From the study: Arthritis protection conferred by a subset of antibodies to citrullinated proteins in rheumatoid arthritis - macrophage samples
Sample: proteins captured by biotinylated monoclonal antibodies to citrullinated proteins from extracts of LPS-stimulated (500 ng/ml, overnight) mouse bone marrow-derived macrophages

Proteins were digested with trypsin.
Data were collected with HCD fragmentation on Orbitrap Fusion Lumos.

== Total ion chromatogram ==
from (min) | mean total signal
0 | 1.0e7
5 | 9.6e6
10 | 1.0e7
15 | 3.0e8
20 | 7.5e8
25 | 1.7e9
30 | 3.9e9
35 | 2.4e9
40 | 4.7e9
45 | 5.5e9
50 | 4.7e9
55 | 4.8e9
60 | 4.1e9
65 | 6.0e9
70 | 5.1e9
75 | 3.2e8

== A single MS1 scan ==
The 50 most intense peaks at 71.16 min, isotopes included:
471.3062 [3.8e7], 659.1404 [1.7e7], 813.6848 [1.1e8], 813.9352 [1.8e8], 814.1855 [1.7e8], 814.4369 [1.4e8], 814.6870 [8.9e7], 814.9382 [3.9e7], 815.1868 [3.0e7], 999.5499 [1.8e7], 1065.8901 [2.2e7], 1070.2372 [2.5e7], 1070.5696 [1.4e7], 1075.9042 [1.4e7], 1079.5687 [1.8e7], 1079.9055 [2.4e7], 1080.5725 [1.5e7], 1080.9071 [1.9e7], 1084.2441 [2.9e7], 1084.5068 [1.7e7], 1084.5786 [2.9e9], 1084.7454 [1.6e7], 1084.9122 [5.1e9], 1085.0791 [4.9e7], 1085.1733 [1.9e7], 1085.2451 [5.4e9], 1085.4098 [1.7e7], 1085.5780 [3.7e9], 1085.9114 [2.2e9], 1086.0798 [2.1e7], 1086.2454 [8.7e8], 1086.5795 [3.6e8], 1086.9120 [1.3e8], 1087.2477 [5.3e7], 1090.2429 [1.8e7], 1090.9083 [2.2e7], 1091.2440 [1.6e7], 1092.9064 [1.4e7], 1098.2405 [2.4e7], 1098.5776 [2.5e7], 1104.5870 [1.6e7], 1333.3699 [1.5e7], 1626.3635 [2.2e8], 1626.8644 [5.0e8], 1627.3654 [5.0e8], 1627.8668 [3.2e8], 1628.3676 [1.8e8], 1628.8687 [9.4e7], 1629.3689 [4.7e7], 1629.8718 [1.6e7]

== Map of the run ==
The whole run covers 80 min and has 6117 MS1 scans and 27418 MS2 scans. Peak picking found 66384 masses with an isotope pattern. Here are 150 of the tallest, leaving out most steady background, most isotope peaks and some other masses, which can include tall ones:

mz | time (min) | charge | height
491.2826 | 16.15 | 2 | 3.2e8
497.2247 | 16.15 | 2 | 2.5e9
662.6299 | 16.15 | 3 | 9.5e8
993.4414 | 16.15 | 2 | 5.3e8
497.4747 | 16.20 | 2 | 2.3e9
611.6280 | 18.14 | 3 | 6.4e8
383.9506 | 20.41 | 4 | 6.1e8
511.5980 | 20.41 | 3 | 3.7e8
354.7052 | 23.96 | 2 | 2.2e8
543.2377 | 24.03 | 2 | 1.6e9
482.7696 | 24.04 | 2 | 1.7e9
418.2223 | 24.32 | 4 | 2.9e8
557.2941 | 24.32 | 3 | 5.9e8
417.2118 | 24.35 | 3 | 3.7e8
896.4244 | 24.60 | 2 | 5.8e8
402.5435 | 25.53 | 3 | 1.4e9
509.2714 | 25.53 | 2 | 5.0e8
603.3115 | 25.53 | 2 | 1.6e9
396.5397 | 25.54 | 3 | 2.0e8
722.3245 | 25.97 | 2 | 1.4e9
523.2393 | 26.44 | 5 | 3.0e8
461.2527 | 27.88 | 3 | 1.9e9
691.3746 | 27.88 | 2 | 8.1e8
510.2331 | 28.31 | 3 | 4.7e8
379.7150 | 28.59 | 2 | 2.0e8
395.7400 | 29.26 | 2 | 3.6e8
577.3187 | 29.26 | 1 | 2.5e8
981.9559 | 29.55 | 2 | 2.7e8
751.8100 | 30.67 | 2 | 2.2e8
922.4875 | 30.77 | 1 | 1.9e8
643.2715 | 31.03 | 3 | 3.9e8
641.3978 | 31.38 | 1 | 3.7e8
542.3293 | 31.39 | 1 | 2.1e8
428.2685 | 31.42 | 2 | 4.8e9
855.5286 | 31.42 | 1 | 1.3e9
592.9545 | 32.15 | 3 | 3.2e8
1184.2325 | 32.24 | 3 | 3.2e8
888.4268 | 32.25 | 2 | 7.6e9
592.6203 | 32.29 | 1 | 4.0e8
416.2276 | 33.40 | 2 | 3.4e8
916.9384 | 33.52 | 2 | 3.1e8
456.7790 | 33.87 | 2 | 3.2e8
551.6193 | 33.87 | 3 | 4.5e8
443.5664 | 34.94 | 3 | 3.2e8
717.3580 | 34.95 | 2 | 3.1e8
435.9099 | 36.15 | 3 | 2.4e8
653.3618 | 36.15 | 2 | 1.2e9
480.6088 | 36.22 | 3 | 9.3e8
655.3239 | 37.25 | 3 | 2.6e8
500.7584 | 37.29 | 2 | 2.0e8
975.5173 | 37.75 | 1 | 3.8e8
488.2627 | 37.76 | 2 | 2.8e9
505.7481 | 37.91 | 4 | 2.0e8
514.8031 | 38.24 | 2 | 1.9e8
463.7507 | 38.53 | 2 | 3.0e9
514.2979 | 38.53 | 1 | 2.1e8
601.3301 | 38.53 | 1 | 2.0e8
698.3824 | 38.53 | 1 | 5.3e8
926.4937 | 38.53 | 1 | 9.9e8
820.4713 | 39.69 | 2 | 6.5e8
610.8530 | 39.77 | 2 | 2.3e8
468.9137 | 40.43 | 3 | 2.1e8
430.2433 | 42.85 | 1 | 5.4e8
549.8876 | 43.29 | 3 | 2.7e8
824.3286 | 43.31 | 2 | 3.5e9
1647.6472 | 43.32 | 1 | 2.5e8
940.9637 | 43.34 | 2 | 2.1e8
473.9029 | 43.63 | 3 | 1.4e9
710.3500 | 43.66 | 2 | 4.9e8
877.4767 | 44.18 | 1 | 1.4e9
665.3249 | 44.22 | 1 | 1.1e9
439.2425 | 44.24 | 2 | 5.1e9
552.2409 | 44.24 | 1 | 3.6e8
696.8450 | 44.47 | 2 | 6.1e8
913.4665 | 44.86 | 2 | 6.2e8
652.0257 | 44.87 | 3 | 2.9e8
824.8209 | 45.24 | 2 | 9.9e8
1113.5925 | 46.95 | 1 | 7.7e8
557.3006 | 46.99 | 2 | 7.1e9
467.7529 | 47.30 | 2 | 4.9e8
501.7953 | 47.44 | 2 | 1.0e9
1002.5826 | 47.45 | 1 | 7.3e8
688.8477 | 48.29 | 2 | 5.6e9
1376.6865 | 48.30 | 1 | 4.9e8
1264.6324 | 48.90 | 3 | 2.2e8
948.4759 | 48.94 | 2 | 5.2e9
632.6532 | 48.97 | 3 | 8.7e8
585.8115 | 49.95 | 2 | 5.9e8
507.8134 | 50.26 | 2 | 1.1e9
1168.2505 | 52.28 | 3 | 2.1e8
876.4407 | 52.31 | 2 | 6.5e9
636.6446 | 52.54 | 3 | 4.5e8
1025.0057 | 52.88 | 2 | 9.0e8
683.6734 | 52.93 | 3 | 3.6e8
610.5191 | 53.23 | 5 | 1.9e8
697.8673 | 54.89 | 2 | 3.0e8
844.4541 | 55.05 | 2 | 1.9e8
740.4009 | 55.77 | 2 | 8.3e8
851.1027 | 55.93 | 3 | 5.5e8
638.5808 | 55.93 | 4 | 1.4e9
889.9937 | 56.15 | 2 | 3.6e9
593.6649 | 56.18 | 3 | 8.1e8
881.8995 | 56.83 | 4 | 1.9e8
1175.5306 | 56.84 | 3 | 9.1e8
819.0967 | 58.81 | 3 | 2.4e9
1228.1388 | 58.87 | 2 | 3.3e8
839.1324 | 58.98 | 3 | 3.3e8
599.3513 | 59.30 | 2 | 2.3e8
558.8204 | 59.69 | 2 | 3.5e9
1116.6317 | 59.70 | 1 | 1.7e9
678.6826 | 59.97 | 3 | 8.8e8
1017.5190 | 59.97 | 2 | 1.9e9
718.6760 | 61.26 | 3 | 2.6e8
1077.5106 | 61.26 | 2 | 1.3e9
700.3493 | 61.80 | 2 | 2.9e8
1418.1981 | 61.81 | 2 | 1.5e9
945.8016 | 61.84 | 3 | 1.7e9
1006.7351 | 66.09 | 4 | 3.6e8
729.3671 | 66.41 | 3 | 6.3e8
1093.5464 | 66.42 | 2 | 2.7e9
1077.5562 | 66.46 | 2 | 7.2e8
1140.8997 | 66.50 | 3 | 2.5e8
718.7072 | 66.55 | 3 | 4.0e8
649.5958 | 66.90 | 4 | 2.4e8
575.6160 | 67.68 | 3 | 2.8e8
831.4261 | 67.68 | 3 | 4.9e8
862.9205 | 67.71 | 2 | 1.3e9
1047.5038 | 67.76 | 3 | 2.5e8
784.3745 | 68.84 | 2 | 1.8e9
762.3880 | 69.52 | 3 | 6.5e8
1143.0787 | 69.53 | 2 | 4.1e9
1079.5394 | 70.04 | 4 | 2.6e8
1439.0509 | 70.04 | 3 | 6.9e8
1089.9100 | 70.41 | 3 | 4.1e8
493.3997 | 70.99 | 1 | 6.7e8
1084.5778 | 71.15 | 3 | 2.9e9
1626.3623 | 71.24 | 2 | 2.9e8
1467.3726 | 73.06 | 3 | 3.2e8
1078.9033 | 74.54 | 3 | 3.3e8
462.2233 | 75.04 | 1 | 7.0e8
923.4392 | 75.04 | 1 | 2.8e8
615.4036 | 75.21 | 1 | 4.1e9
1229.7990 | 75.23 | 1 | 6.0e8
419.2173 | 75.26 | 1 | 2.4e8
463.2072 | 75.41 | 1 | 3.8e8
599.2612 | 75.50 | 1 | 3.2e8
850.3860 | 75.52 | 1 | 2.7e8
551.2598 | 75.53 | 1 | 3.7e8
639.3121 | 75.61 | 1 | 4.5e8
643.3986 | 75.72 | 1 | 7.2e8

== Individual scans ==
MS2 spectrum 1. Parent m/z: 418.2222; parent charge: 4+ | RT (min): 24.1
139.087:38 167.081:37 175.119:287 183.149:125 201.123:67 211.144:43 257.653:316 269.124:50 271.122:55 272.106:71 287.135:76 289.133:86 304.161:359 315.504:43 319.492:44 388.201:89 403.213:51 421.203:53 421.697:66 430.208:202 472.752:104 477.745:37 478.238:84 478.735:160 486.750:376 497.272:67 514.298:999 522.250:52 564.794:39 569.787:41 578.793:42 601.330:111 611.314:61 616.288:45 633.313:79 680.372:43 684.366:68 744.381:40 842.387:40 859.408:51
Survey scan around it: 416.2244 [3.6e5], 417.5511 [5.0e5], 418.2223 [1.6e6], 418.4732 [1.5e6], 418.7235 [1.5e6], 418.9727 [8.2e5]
Peaks accounted for: 175.119 (y(1)), 183.149 (LP-CO internal), 211.144 (LP internal), 257.653 (y(4)++), 271.122 (b(2)-H2O), 272.106 (b(2)-NH3), 287.135 (y(2)-NH3), 289.133 (b(2)), 304.161 (y(2)), 388.201 (b(3)), 421.203 (b(7)-H2O++), 421.697 (b(7)-NH3++), 430.208 (b(7)++), 477.745 (b(8)-H2O++), 478.238 (b(8)-NH3++), 486.750 (b(8)++), 497.272 (y(4)-NH3), 514.298 (y(4)), 569.787 (b(10)-H2O++), 578.793 (b(10)++), 601.330 (y(5)), 616.288 (b(5)), 680.372 (y(6)-H2O), 744.381 (b(6)), 842.387 (b(7)-NH3), 859.408 (b(7))
Peptide call: C[+57.0215]KVNNKDLPSPIER (confidence 99%)
From: Immunoglobulin heavy constant gamma 2B (Ighg2b, P01867)

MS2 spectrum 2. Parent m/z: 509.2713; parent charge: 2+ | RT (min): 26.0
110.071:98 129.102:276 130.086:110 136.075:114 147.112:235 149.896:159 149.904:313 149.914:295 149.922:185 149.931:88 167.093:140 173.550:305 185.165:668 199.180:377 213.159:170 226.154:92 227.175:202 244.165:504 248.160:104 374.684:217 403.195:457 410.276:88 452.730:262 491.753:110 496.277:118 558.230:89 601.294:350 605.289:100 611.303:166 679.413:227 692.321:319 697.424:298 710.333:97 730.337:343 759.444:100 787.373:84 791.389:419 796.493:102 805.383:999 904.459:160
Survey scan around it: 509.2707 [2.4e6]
Peaks accounted for: 110.071 (imm. H), 129.102 (y(1)-H2O), 130.086 (y(1)-NH3), 147.112 (y(1)), 185.165 (a(2)), 213.159 (b(2)), 248.160 (y(2)), 374.684 (y(6)++), 403.195 (y(7)++), 452.730 (y(8)++), 496.277 (y(4)), 611.303 (y(5)), 787.373 (y(7)-H2O), 805.383 (y(7)), 904.459 (y(8))
Peptide call: LVGHDTFTK (confidence 99%)
From: Streptavidin (P22629, Streptomyces avidinii), a common contaminant

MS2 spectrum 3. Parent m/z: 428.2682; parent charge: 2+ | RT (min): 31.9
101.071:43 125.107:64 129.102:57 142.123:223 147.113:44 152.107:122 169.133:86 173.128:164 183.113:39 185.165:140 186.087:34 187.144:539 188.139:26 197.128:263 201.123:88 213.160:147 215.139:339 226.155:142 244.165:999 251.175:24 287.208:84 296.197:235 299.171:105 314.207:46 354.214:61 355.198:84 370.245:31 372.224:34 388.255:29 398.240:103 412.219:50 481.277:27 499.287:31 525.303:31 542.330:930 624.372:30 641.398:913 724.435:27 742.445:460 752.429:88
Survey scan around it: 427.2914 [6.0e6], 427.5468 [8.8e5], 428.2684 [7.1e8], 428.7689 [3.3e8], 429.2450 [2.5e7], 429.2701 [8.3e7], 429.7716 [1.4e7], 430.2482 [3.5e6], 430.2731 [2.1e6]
Peaks accounted for: 101.071 (imm. Q), 129.102 (y(1)-H2O), 147.113 (y(1)), 173.128 (TV-CO internal), 183.113 (TV-H2O internal), 185.165 (VL-CO internal), 186.087 (GQ internal), 187.144 (a(2)), 197.128 (b(2)-H2O), 201.123 (TV internal), 213.160 (VL internal), 215.139 (b(2)), 226.155 (y(2)-H2O), 244.165 (y(2)), 296.197 (b(3)-H2O), 299.171 (LGQ internal), 314.207 (b(3)), 354.214 (y(3)-H2O), 355.198 (y(3)-NH3), 372.224 (y(3)), 398.240 (VLGQ internal), 412.219 (y(4)-NH3), 525.303 (y(5)-NH3), 542.330 (y(5)), 624.372 (y(6)-NH3), 641.398 (y(6)), 724.435 (y(7)-H2O), 742.445 (y(7))
Peptide call: LTVLGQPK (confidence 99%)
From: Anti-human Langerin 2G3 lambda chain (G0YP42)

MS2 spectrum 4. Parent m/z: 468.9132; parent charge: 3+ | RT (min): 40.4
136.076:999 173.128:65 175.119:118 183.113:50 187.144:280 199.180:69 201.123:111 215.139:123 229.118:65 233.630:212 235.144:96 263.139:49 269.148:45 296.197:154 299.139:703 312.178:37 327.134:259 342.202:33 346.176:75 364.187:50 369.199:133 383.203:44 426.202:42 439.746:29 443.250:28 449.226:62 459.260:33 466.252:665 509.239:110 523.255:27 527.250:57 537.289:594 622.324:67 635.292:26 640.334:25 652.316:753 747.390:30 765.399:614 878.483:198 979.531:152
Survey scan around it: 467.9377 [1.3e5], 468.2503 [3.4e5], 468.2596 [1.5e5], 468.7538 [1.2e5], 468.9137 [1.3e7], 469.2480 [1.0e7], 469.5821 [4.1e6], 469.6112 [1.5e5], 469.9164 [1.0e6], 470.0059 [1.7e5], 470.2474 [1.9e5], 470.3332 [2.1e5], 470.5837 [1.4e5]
Peaks accounted for: 136.076 (imm. Y), 173.128 (VT-CO internal), 175.119 (y(1)), 183.113 (VT-H2O internal), 187.144 (TI-CO internal), 201.123 (VT internal), 215.139 (TI internal), 229.118 (ID internal), 233.630 (y(4)++), 235.144 (YV-CO internal), 263.139 (YV internal), 269.148 (y(5)++), 299.139 (a(2)), 312.178 (y(2)), 327.134 (b(2)), 342.202 (IID internal), 346.176 (YVT-H2O internal), 364.187 (YVT internal), 369.199 (y(3)), 383.203 (y(7)++), 426.202 (b(3)), 439.746 (y(8)++), 443.250 (TIID internal), 449.226 (y(4)-NH3), 466.252 (y(4)), 509.239 (b(4)-H2O), 527.250 (b(4)), 537.289 (y(5)), 622.324 (b(5)-H2O), 635.292 (y(6)-NH3), 640.334 (b(5)), 652.316 (y(6)), 747.390 (y(7)-H2O), 765.399 (y(7)), 878.483 (y(8)), 979.531 (y(9))
Peptide call: YYVTIIDAPGHR (confidence 99%)
From: Elongation factor 1-alpha 1 (Eef1a1, P10126)

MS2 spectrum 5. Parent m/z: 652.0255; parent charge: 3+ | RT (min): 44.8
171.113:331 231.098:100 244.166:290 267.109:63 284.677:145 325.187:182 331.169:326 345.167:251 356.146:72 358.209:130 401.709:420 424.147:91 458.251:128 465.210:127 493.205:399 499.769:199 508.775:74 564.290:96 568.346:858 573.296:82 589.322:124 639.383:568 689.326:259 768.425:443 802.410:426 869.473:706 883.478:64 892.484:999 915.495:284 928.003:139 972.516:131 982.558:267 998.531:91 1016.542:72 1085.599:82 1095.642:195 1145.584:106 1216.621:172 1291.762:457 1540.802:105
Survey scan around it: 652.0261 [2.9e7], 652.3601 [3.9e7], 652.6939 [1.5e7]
Peaks accounted for: 171.113 (b(2)), 231.098 (TE internal), 244.166 (y(2)), 267.109 (EH internal), 284.677 (y(5)++), 325.187 (PLN internal), 356.146 (PEE internal), 358.209 (y(3)), 493.205 (PEEH internal), 568.346 (y(5)), 639.383 (y(6)), 689.326 (PEEHPV internal), 768.425 (y(7)), 869.473 (y(8)), 883.478 (y(16)-H2O++), 892.484 (y(16)++), 928.003 (y(17)++), 972.516 (b(9)), 982.558 (y(9)), 1085.599 (b(10)), 1095.642 (y(10)), 1291.762 (y(12))
Peptide call: VAPEEHPVLLTEAPLNPK (confidence 90%) / VAPDEHPILLTEAPLNPK (confidence 5%)
The evidence is split between these peptides.
From: Actin, cytoplasmic 2 (Actg1, P63260) (or a close relative)

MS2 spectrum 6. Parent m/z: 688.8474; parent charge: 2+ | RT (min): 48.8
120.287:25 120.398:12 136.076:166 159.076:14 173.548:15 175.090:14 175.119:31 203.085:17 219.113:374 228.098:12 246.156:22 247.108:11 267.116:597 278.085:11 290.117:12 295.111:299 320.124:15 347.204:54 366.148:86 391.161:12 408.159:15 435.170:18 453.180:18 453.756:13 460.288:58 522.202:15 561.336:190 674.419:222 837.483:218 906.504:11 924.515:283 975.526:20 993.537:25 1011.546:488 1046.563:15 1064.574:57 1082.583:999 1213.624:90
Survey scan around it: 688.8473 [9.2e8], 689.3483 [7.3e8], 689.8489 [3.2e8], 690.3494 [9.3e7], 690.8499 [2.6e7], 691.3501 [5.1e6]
Peaks accounted for: 136.076 (imm. Y), 159.076 (AS internal), 175.090 (MA-CO internal), 175.119 (y(1)), 203.085 (MA internal), 246.156 (y(2)), 267.116 (a(2)), 290.117 (MAS internal), 295.111 (b(2)), 347.204 (y(3)), 366.148 (b(3)), 435.170 (b(4)-H2O), 453.180 (b(4)), 453.756 (y(8)-H2O++), 460.288 (y(4)), 522.202 (b(5)-H2O), 561.336 (y(5)), 674.419 (y(6)), 837.483 (y(7)), 906.504 (y(8)-H2O), 924.515 (y(8)), 993.537 (y(9)-H2O), 1011.546 (y(9)), 1064.574 (y(10)-H2O), 1082.583 (y(10)), 1213.624 (y(11))
Peptide call: YMASSYLTLTAR (confidence 99%)
From: Ig lambda-1 chain C region (P01843)

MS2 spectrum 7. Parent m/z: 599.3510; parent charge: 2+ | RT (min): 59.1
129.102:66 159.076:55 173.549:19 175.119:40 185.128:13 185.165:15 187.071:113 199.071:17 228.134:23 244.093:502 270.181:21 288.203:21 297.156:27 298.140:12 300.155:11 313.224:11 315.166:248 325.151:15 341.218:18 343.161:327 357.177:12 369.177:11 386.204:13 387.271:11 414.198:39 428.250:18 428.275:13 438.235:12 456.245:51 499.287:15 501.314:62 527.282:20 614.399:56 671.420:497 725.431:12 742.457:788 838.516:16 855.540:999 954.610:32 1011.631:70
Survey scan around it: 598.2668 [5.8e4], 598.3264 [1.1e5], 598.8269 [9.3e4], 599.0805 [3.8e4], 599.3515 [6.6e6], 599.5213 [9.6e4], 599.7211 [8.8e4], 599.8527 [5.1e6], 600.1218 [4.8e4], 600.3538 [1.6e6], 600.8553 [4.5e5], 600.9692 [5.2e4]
Peaks accounted for: 159.076 (a(2)), 175.119 (y(1)), 185.128 (IA internal), 187.071 (b(2)), 228.134 (LN internal), 244.093 (b(3)), 270.181 (GVI internal), 288.203 (y(2)), 315.166 (a(4)), 325.151 (b(4)-H2O), 341.218 (AGVI internal), 343.161 (b(4)), 387.271 (y(3)), 428.250 (a(5)), 428.275 (y(8)++), 438.235 (b(5)-H2O), 456.245 (b(5)), 499.287 (a(6)), 501.314 (y(4)), 527.282 (b(6)), 614.399 (y(5)), 671.420 (y(6)), 725.431 (y(7)-NH3), 742.457 (y(7)), 838.516 (y(8)-NH3), 855.540 (y(8)), 954.610 (y(9)), 1011.631 (y(10))
Peptide call: DAGVIAGLNVLR (confidence 99%)
From: Heat shock 70 kDa protein 1A (Hspa1a, Q61696) (or a close relative)

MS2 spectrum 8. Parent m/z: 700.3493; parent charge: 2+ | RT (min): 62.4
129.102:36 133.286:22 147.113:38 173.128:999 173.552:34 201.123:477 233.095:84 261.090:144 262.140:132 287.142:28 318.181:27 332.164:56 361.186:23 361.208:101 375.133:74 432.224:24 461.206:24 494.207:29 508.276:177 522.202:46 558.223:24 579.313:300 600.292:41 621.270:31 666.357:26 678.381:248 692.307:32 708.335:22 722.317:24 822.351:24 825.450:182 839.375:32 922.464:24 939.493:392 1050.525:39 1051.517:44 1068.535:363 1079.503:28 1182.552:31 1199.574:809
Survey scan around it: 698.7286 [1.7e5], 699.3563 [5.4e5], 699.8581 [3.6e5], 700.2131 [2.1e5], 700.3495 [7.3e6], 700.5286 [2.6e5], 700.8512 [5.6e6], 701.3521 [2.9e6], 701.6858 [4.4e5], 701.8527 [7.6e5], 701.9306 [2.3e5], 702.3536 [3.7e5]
Peaks accounted for: 129.102 (y(1)-H2O), 147.113 (y(1)), 173.128 (a(2)), 201.123 (b(2)), 233.095 (ME-CO internal), 261.090 (ME internal), 262.140 (y(2)), 318.181 (FVA internal), 332.164 (b(3)), 361.186 (NFV internal), 361.208 (y(3)), 375.133 (MEN internal), 432.224 (NFVA internal), 461.206 (b(4)), 508.276 (y(4)), 522.202 (MENF internal), 558.223 (b(5)-NH3), 579.313 (y(5)), 600.292 (y(10)++), 678.381 (y(6)), 722.317 (b(6)), 825.450 (y(7)), 922.464 (y(8)-NH3), 939.493 (y(8)), 1050.525 (y(9)-H2O), 1051.517 (y(9)-NH3), 1068.535 (y(9)), 1182.552 (y(10)-NH3), 1199.574 (y(10))
Peptide call: TVMENFVAFVDK (confidence 99%)
From: Albumin (ALB, P02769, Bos taurus), a common contaminant

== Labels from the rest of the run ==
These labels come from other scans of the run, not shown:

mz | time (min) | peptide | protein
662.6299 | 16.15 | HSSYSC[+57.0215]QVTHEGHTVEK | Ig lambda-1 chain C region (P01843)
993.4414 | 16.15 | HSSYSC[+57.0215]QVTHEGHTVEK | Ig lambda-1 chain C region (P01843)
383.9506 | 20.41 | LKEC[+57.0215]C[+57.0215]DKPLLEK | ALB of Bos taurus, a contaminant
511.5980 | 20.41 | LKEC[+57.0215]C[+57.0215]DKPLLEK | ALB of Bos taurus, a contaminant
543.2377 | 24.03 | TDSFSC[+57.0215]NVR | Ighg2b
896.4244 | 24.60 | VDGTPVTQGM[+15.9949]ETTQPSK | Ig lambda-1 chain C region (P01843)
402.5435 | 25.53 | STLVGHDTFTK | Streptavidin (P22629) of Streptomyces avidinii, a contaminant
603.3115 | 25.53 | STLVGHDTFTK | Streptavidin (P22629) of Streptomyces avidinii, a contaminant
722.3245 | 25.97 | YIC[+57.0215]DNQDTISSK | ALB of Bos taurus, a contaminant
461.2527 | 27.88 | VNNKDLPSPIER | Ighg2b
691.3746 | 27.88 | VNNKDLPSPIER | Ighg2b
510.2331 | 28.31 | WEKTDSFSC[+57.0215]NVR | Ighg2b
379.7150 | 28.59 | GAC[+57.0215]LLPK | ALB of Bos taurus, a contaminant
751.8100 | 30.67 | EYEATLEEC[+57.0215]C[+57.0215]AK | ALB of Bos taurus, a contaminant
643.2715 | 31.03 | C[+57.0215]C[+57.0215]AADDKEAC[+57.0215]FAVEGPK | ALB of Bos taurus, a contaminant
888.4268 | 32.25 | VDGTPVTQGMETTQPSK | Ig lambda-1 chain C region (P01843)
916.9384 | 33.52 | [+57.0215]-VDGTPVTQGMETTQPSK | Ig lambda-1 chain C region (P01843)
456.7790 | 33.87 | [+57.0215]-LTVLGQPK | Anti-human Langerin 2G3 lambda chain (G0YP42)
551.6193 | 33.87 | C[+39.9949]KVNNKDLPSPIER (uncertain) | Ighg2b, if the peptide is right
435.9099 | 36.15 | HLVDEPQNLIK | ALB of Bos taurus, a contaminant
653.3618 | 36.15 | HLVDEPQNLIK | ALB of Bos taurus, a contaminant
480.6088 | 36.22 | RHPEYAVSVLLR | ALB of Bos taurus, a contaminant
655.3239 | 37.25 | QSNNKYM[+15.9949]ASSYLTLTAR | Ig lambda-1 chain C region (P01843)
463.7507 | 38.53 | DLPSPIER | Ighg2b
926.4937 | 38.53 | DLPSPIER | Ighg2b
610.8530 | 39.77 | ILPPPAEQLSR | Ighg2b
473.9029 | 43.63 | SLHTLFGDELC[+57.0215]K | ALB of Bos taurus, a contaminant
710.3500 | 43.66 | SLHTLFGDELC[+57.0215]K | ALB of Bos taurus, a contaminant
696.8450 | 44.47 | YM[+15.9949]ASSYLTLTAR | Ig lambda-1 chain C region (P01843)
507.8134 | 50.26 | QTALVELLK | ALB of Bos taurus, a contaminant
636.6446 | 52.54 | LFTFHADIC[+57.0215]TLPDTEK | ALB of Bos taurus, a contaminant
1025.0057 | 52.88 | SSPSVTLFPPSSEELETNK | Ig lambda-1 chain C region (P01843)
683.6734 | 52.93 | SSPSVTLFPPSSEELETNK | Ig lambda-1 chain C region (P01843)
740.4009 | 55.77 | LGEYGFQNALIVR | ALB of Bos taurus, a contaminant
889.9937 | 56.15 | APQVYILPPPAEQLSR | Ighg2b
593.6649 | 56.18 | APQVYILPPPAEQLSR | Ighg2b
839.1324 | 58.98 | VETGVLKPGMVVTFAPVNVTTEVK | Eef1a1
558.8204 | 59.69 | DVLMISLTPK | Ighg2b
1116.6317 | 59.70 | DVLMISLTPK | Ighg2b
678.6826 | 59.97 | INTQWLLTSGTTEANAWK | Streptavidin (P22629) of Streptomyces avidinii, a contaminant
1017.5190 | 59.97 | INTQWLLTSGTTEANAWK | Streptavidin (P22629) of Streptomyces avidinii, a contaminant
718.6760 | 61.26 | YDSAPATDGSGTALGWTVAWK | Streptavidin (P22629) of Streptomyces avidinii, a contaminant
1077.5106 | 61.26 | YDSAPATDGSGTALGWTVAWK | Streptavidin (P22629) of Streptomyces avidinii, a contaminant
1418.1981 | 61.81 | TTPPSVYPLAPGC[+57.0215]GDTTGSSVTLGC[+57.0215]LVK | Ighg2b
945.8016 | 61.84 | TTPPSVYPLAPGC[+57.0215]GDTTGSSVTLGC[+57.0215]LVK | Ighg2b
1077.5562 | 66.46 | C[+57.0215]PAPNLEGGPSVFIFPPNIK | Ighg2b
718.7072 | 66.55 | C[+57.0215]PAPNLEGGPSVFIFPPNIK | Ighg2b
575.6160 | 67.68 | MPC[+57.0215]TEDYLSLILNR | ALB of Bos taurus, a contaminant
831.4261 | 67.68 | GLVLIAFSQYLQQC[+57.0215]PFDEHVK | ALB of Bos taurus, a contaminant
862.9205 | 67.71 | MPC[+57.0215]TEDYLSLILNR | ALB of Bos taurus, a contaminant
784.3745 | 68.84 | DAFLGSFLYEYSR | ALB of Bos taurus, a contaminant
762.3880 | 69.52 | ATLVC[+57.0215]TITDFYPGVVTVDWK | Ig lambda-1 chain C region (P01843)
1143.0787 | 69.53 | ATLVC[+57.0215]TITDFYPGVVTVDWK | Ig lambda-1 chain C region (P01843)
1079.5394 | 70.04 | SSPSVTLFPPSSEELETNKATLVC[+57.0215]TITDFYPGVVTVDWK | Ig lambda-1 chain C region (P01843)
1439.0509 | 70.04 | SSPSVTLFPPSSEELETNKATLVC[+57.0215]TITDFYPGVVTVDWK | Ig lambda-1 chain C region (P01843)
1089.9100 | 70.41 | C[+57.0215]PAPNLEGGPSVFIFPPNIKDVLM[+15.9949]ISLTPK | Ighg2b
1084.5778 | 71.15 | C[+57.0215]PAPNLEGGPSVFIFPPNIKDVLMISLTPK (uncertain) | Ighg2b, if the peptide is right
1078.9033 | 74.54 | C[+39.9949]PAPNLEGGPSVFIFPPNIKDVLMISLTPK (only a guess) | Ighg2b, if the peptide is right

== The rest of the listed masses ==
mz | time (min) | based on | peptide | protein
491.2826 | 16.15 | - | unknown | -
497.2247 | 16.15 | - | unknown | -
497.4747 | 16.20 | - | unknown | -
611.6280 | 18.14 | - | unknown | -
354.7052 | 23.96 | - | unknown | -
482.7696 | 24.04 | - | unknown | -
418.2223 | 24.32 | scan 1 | C[+57.0215]KVNNKDLPSPIER | Ighg2b
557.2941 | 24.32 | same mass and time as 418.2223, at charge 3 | C[+57.0215]KVNNKDLPSPIER | Ighg2b
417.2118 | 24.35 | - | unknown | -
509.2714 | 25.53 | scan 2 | LVGHDTFTK | Streptavidin (P22629) of Streptomyces avidinii, a contaminant
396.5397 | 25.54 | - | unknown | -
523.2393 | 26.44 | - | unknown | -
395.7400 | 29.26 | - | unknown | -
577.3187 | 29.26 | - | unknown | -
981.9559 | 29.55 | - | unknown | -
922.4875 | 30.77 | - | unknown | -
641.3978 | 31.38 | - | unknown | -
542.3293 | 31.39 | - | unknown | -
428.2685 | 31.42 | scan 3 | LTVLGQPK | Anti-human Langerin 2G3 lambda chain (G0YP42)
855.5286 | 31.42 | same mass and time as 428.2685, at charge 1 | LTVLGQPK | Anti-human Langerin 2G3 lambda chain (G0YP42)
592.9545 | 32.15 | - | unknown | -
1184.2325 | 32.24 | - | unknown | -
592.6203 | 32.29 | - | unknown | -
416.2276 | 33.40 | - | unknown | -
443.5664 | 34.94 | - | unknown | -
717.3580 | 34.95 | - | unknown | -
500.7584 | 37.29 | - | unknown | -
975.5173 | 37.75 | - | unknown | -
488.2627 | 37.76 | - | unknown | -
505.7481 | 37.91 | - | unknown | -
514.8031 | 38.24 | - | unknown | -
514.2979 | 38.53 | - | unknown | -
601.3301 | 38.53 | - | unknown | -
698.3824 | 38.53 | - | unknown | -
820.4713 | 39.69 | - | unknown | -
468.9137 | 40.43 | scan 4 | YYVTIIDAPGHR | Eef1a1
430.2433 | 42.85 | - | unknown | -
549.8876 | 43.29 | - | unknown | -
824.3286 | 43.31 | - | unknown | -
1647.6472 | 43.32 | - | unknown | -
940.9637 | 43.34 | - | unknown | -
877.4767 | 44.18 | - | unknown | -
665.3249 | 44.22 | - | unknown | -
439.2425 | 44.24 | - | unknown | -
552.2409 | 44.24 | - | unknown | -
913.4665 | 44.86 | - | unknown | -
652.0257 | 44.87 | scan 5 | VAPEEHPVLLTEAPLNPK | Actg1 (or a close relative)
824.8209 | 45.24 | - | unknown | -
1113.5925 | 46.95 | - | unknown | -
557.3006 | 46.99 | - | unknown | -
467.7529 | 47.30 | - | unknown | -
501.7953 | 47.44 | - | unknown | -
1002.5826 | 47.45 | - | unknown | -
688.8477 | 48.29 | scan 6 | YMASSYLTLTAR | Ig lambda-1 chain C region (P01843)
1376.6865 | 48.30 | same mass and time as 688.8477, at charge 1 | YMASSYLTLTAR | Ig lambda-1 chain C region (P01843)
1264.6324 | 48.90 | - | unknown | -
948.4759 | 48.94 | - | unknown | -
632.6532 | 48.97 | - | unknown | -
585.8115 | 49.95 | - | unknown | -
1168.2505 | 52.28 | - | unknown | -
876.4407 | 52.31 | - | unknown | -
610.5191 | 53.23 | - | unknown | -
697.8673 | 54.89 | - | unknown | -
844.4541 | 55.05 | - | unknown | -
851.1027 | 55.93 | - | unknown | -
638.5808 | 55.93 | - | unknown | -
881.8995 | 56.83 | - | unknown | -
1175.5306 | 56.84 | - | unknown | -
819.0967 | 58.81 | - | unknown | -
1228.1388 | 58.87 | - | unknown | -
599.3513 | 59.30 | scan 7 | DAGVIAGLNVLR | Hspa1a (or a close relative)
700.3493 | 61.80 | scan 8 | TVMENFVAFVDK | ALB of Bos taurus, a contaminant
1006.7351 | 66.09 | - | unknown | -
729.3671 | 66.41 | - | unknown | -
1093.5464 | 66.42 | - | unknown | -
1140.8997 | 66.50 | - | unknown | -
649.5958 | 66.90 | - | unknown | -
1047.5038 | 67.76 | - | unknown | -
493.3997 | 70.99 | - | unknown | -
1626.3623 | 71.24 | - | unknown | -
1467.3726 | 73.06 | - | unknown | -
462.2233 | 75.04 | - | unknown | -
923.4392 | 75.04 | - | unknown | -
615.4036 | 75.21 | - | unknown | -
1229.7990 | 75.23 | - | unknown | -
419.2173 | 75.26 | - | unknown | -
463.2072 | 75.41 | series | probably a PEG-type polymer or detergent, in a series 44.026 Da apart in neutral mass | -
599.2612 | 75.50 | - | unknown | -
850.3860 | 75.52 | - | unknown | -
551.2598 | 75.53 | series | probably a PEG-type polymer or detergent, in a series 44.026 Da apart in neutral mass | -
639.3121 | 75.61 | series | probably a PEG-type polymer or detergent, in a series 44.026 Da apart in neutral mass | -
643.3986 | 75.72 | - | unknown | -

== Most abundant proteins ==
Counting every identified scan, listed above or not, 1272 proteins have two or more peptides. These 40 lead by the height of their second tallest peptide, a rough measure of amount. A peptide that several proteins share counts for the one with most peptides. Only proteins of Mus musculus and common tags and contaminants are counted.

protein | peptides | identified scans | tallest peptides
Ig lambda-1 chain C region (P01843) | 30 | 260 | 7.6e9 5.6e9 4.1e9
Immunoglobulin heavy constant gamma 2B (Ighg2b, P01867) | 75 | 266 | 3.6e9 3.6e9 3.5e9
Albumin (ALB, P02769, Bos taurus), a common contaminant | 127 | 336 | 1.8e9 1.8e9 1.6e9
Streptavidin (P22629, Streptomyces avidinii), a common contaminant | 26 | 116 | 1.9e9 1.4e9 1.3e9
Actin, cytoplasmic 2 (Actg1, P63260) | 47 | 122 | 5.2e8 3.9e8 3.6e8
Elongation factor 1-alpha 1 (Eef1a1, P10126) | 46 | 93 | 6.1e8 3.3e8 2.1e8
Heat shock 70 kDa protein 1A (Hspa1a, Q61696) | 25 | 36 | 2.3e8 1.8e8 1.5e8
Keratin, type II cytoskeletal 1 (KRT1, P04264, Homo sapiens), a common contaminant | 43 | 49 | 1.2e8 1.1e8 5.7e7
Heat shock protein HSP 90-beta (Hsp90ab1, P11499) | 50 | 57 | 9.8e7 9.1e7 4.4e7
Cis-aconitate decarboxylase (Acod1, P54987) | 39 | 53 | 8.2e7 7.4e7 6.5e7
Glyceraldehyde-3-phosphate dehydrogenase (Gapdh, P16858) | 27 | 45 | 7.7e7 7.0e7 5.7e7
Transthyretin (TTR, O46375, Bos taurus), a common contaminant | 10 | 14 | 1.7e8 6.9e7 3.1e7
Peroxiredoxin-1 (Prdx1, P35700) | 20 | 25 | 9.5e7 6.8e7 5.1e7
Pyruvate kinase PKM (Pkm, P52480) | 41 | 48 | 1.7e8 6.6e7 5.9e7
Tubulin alpha-1B chain (Tuba1b, P05213) (or a close relative) | 28 | 32 | 1.0e8 6.2e7 6.1e7
GTP-binding nuclear protein Ran (Ran, P62827) | 17 | 18 | 1.1e8 5.9e7 5.4e7
Small ribosomal subunit protein uS3 (Rps3, P62908) | 27 | 32 | 7.0e7 5.1e7 4.5e7
Small ribosomal subunit protein eS8 (Rps8, P62242) | 19 | 20 | 7.3e7 5.1e7 3.8e7
Small ribosomal subunit protein uS5 (Rps2, P25444) | 18 | 22 | 6.9e7 5.0e7 3.0e7
Heat shock 70 kDa protein 1-like (Hspa1l, P16627) | 4 | 9 | 8.5e7 5.0e7 9.6e5
Histone H2B type 1-C/E/G (H2bc4, Q6ZWY9) (or a close relative) | 8 | 8 | 1.4e8 4.9e7 3.9e7
Tubulin beta-5 chain (Tubb5, P99024) | 31 | 52 | 6.2e7 4.6e7 4.6e7
Small ribosomal subunit protein eS7 (Rps7, P62082) | 15 | 17 | 6.9e7 4.6e7 2.7e7
Histone H4 (H4c1, P62806) | 12 | 13 | 5.2e7 4.5e7 3.5e7
Vimentin (Vim, P20152) | 42 | 51 | 6.6e7 4.4e7 3.8e7
Histone H2A type 1-B (H2ac4, C0HKE1) (or a close relative) | 8 | 9 | 5.6e7 4.1e7 3.5e7
Alpha-enolase (Eno1, P17182) | 26 | 42 | 4.7e7 4.0e7 3.3e7
Large ribosomal subunit protein uL4 (Rpl4, Q9D8E6) | 34 | 39 | 4.6e7 3.9e7 2.0e7
Large ribosomal subunit protein eL8 (Rpl7a, P12970) | 21 | 22 | 4.7e7 3.8e7 2.2e7
Small ribosomal subunit protein uS13 (Rps18, P62270) | 17 | 20 | 4.4e7 3.8e7 2.8e7
Large ribosomal subunit protein uL11 (Rpl12, P35979) | 7 | 8 | 4.6e7 3.8e7 1.7e7
Keratin, type I cytoskeletal 9 (KRT9, P35527, Homo sapiens), a common contaminant | 28 | 36 | 4.6e7 3.7e7 2.2e7
Small ribosomal subunit protein eS6 (Rps6, P62754) | 15 | 16 | 4.1e7 3.5e7 1.9e7
Myosin-9 (Myh9, Q8VDD5) | 149 | 169 | 5.9e7 3.4e7 3.3e7
Large ribosomal subunit protein eL6 (Rpl6, P47911) | 18 | 20 | 4.3e7 3.4e7 3.1e7
Small ribosomal subunit protein eS25 (Rps25, P62852) | 6 | 6 | 5.6e7 3.4e7 1.3e7
Trypsin (P00761, Sus scrofa), a common contaminant | 4 | 7 | 8.1e7 3.3e7 2.2e7
Phosphoglycerate kinase 1 (Pgk1, P09411) | 17 | 19 | 3.5e7 3.2e7 2.3e7
Large ribosomal subunit protein eL14 (Rpl14, Q9CR57) | 12 | 13 | 6.7e7 3.2e7 1.8e7
Small ribosomal subunit protein uS9 (Rps16, P14131) | 11 | 13 | 4.3e7 3.2e7 2.1e7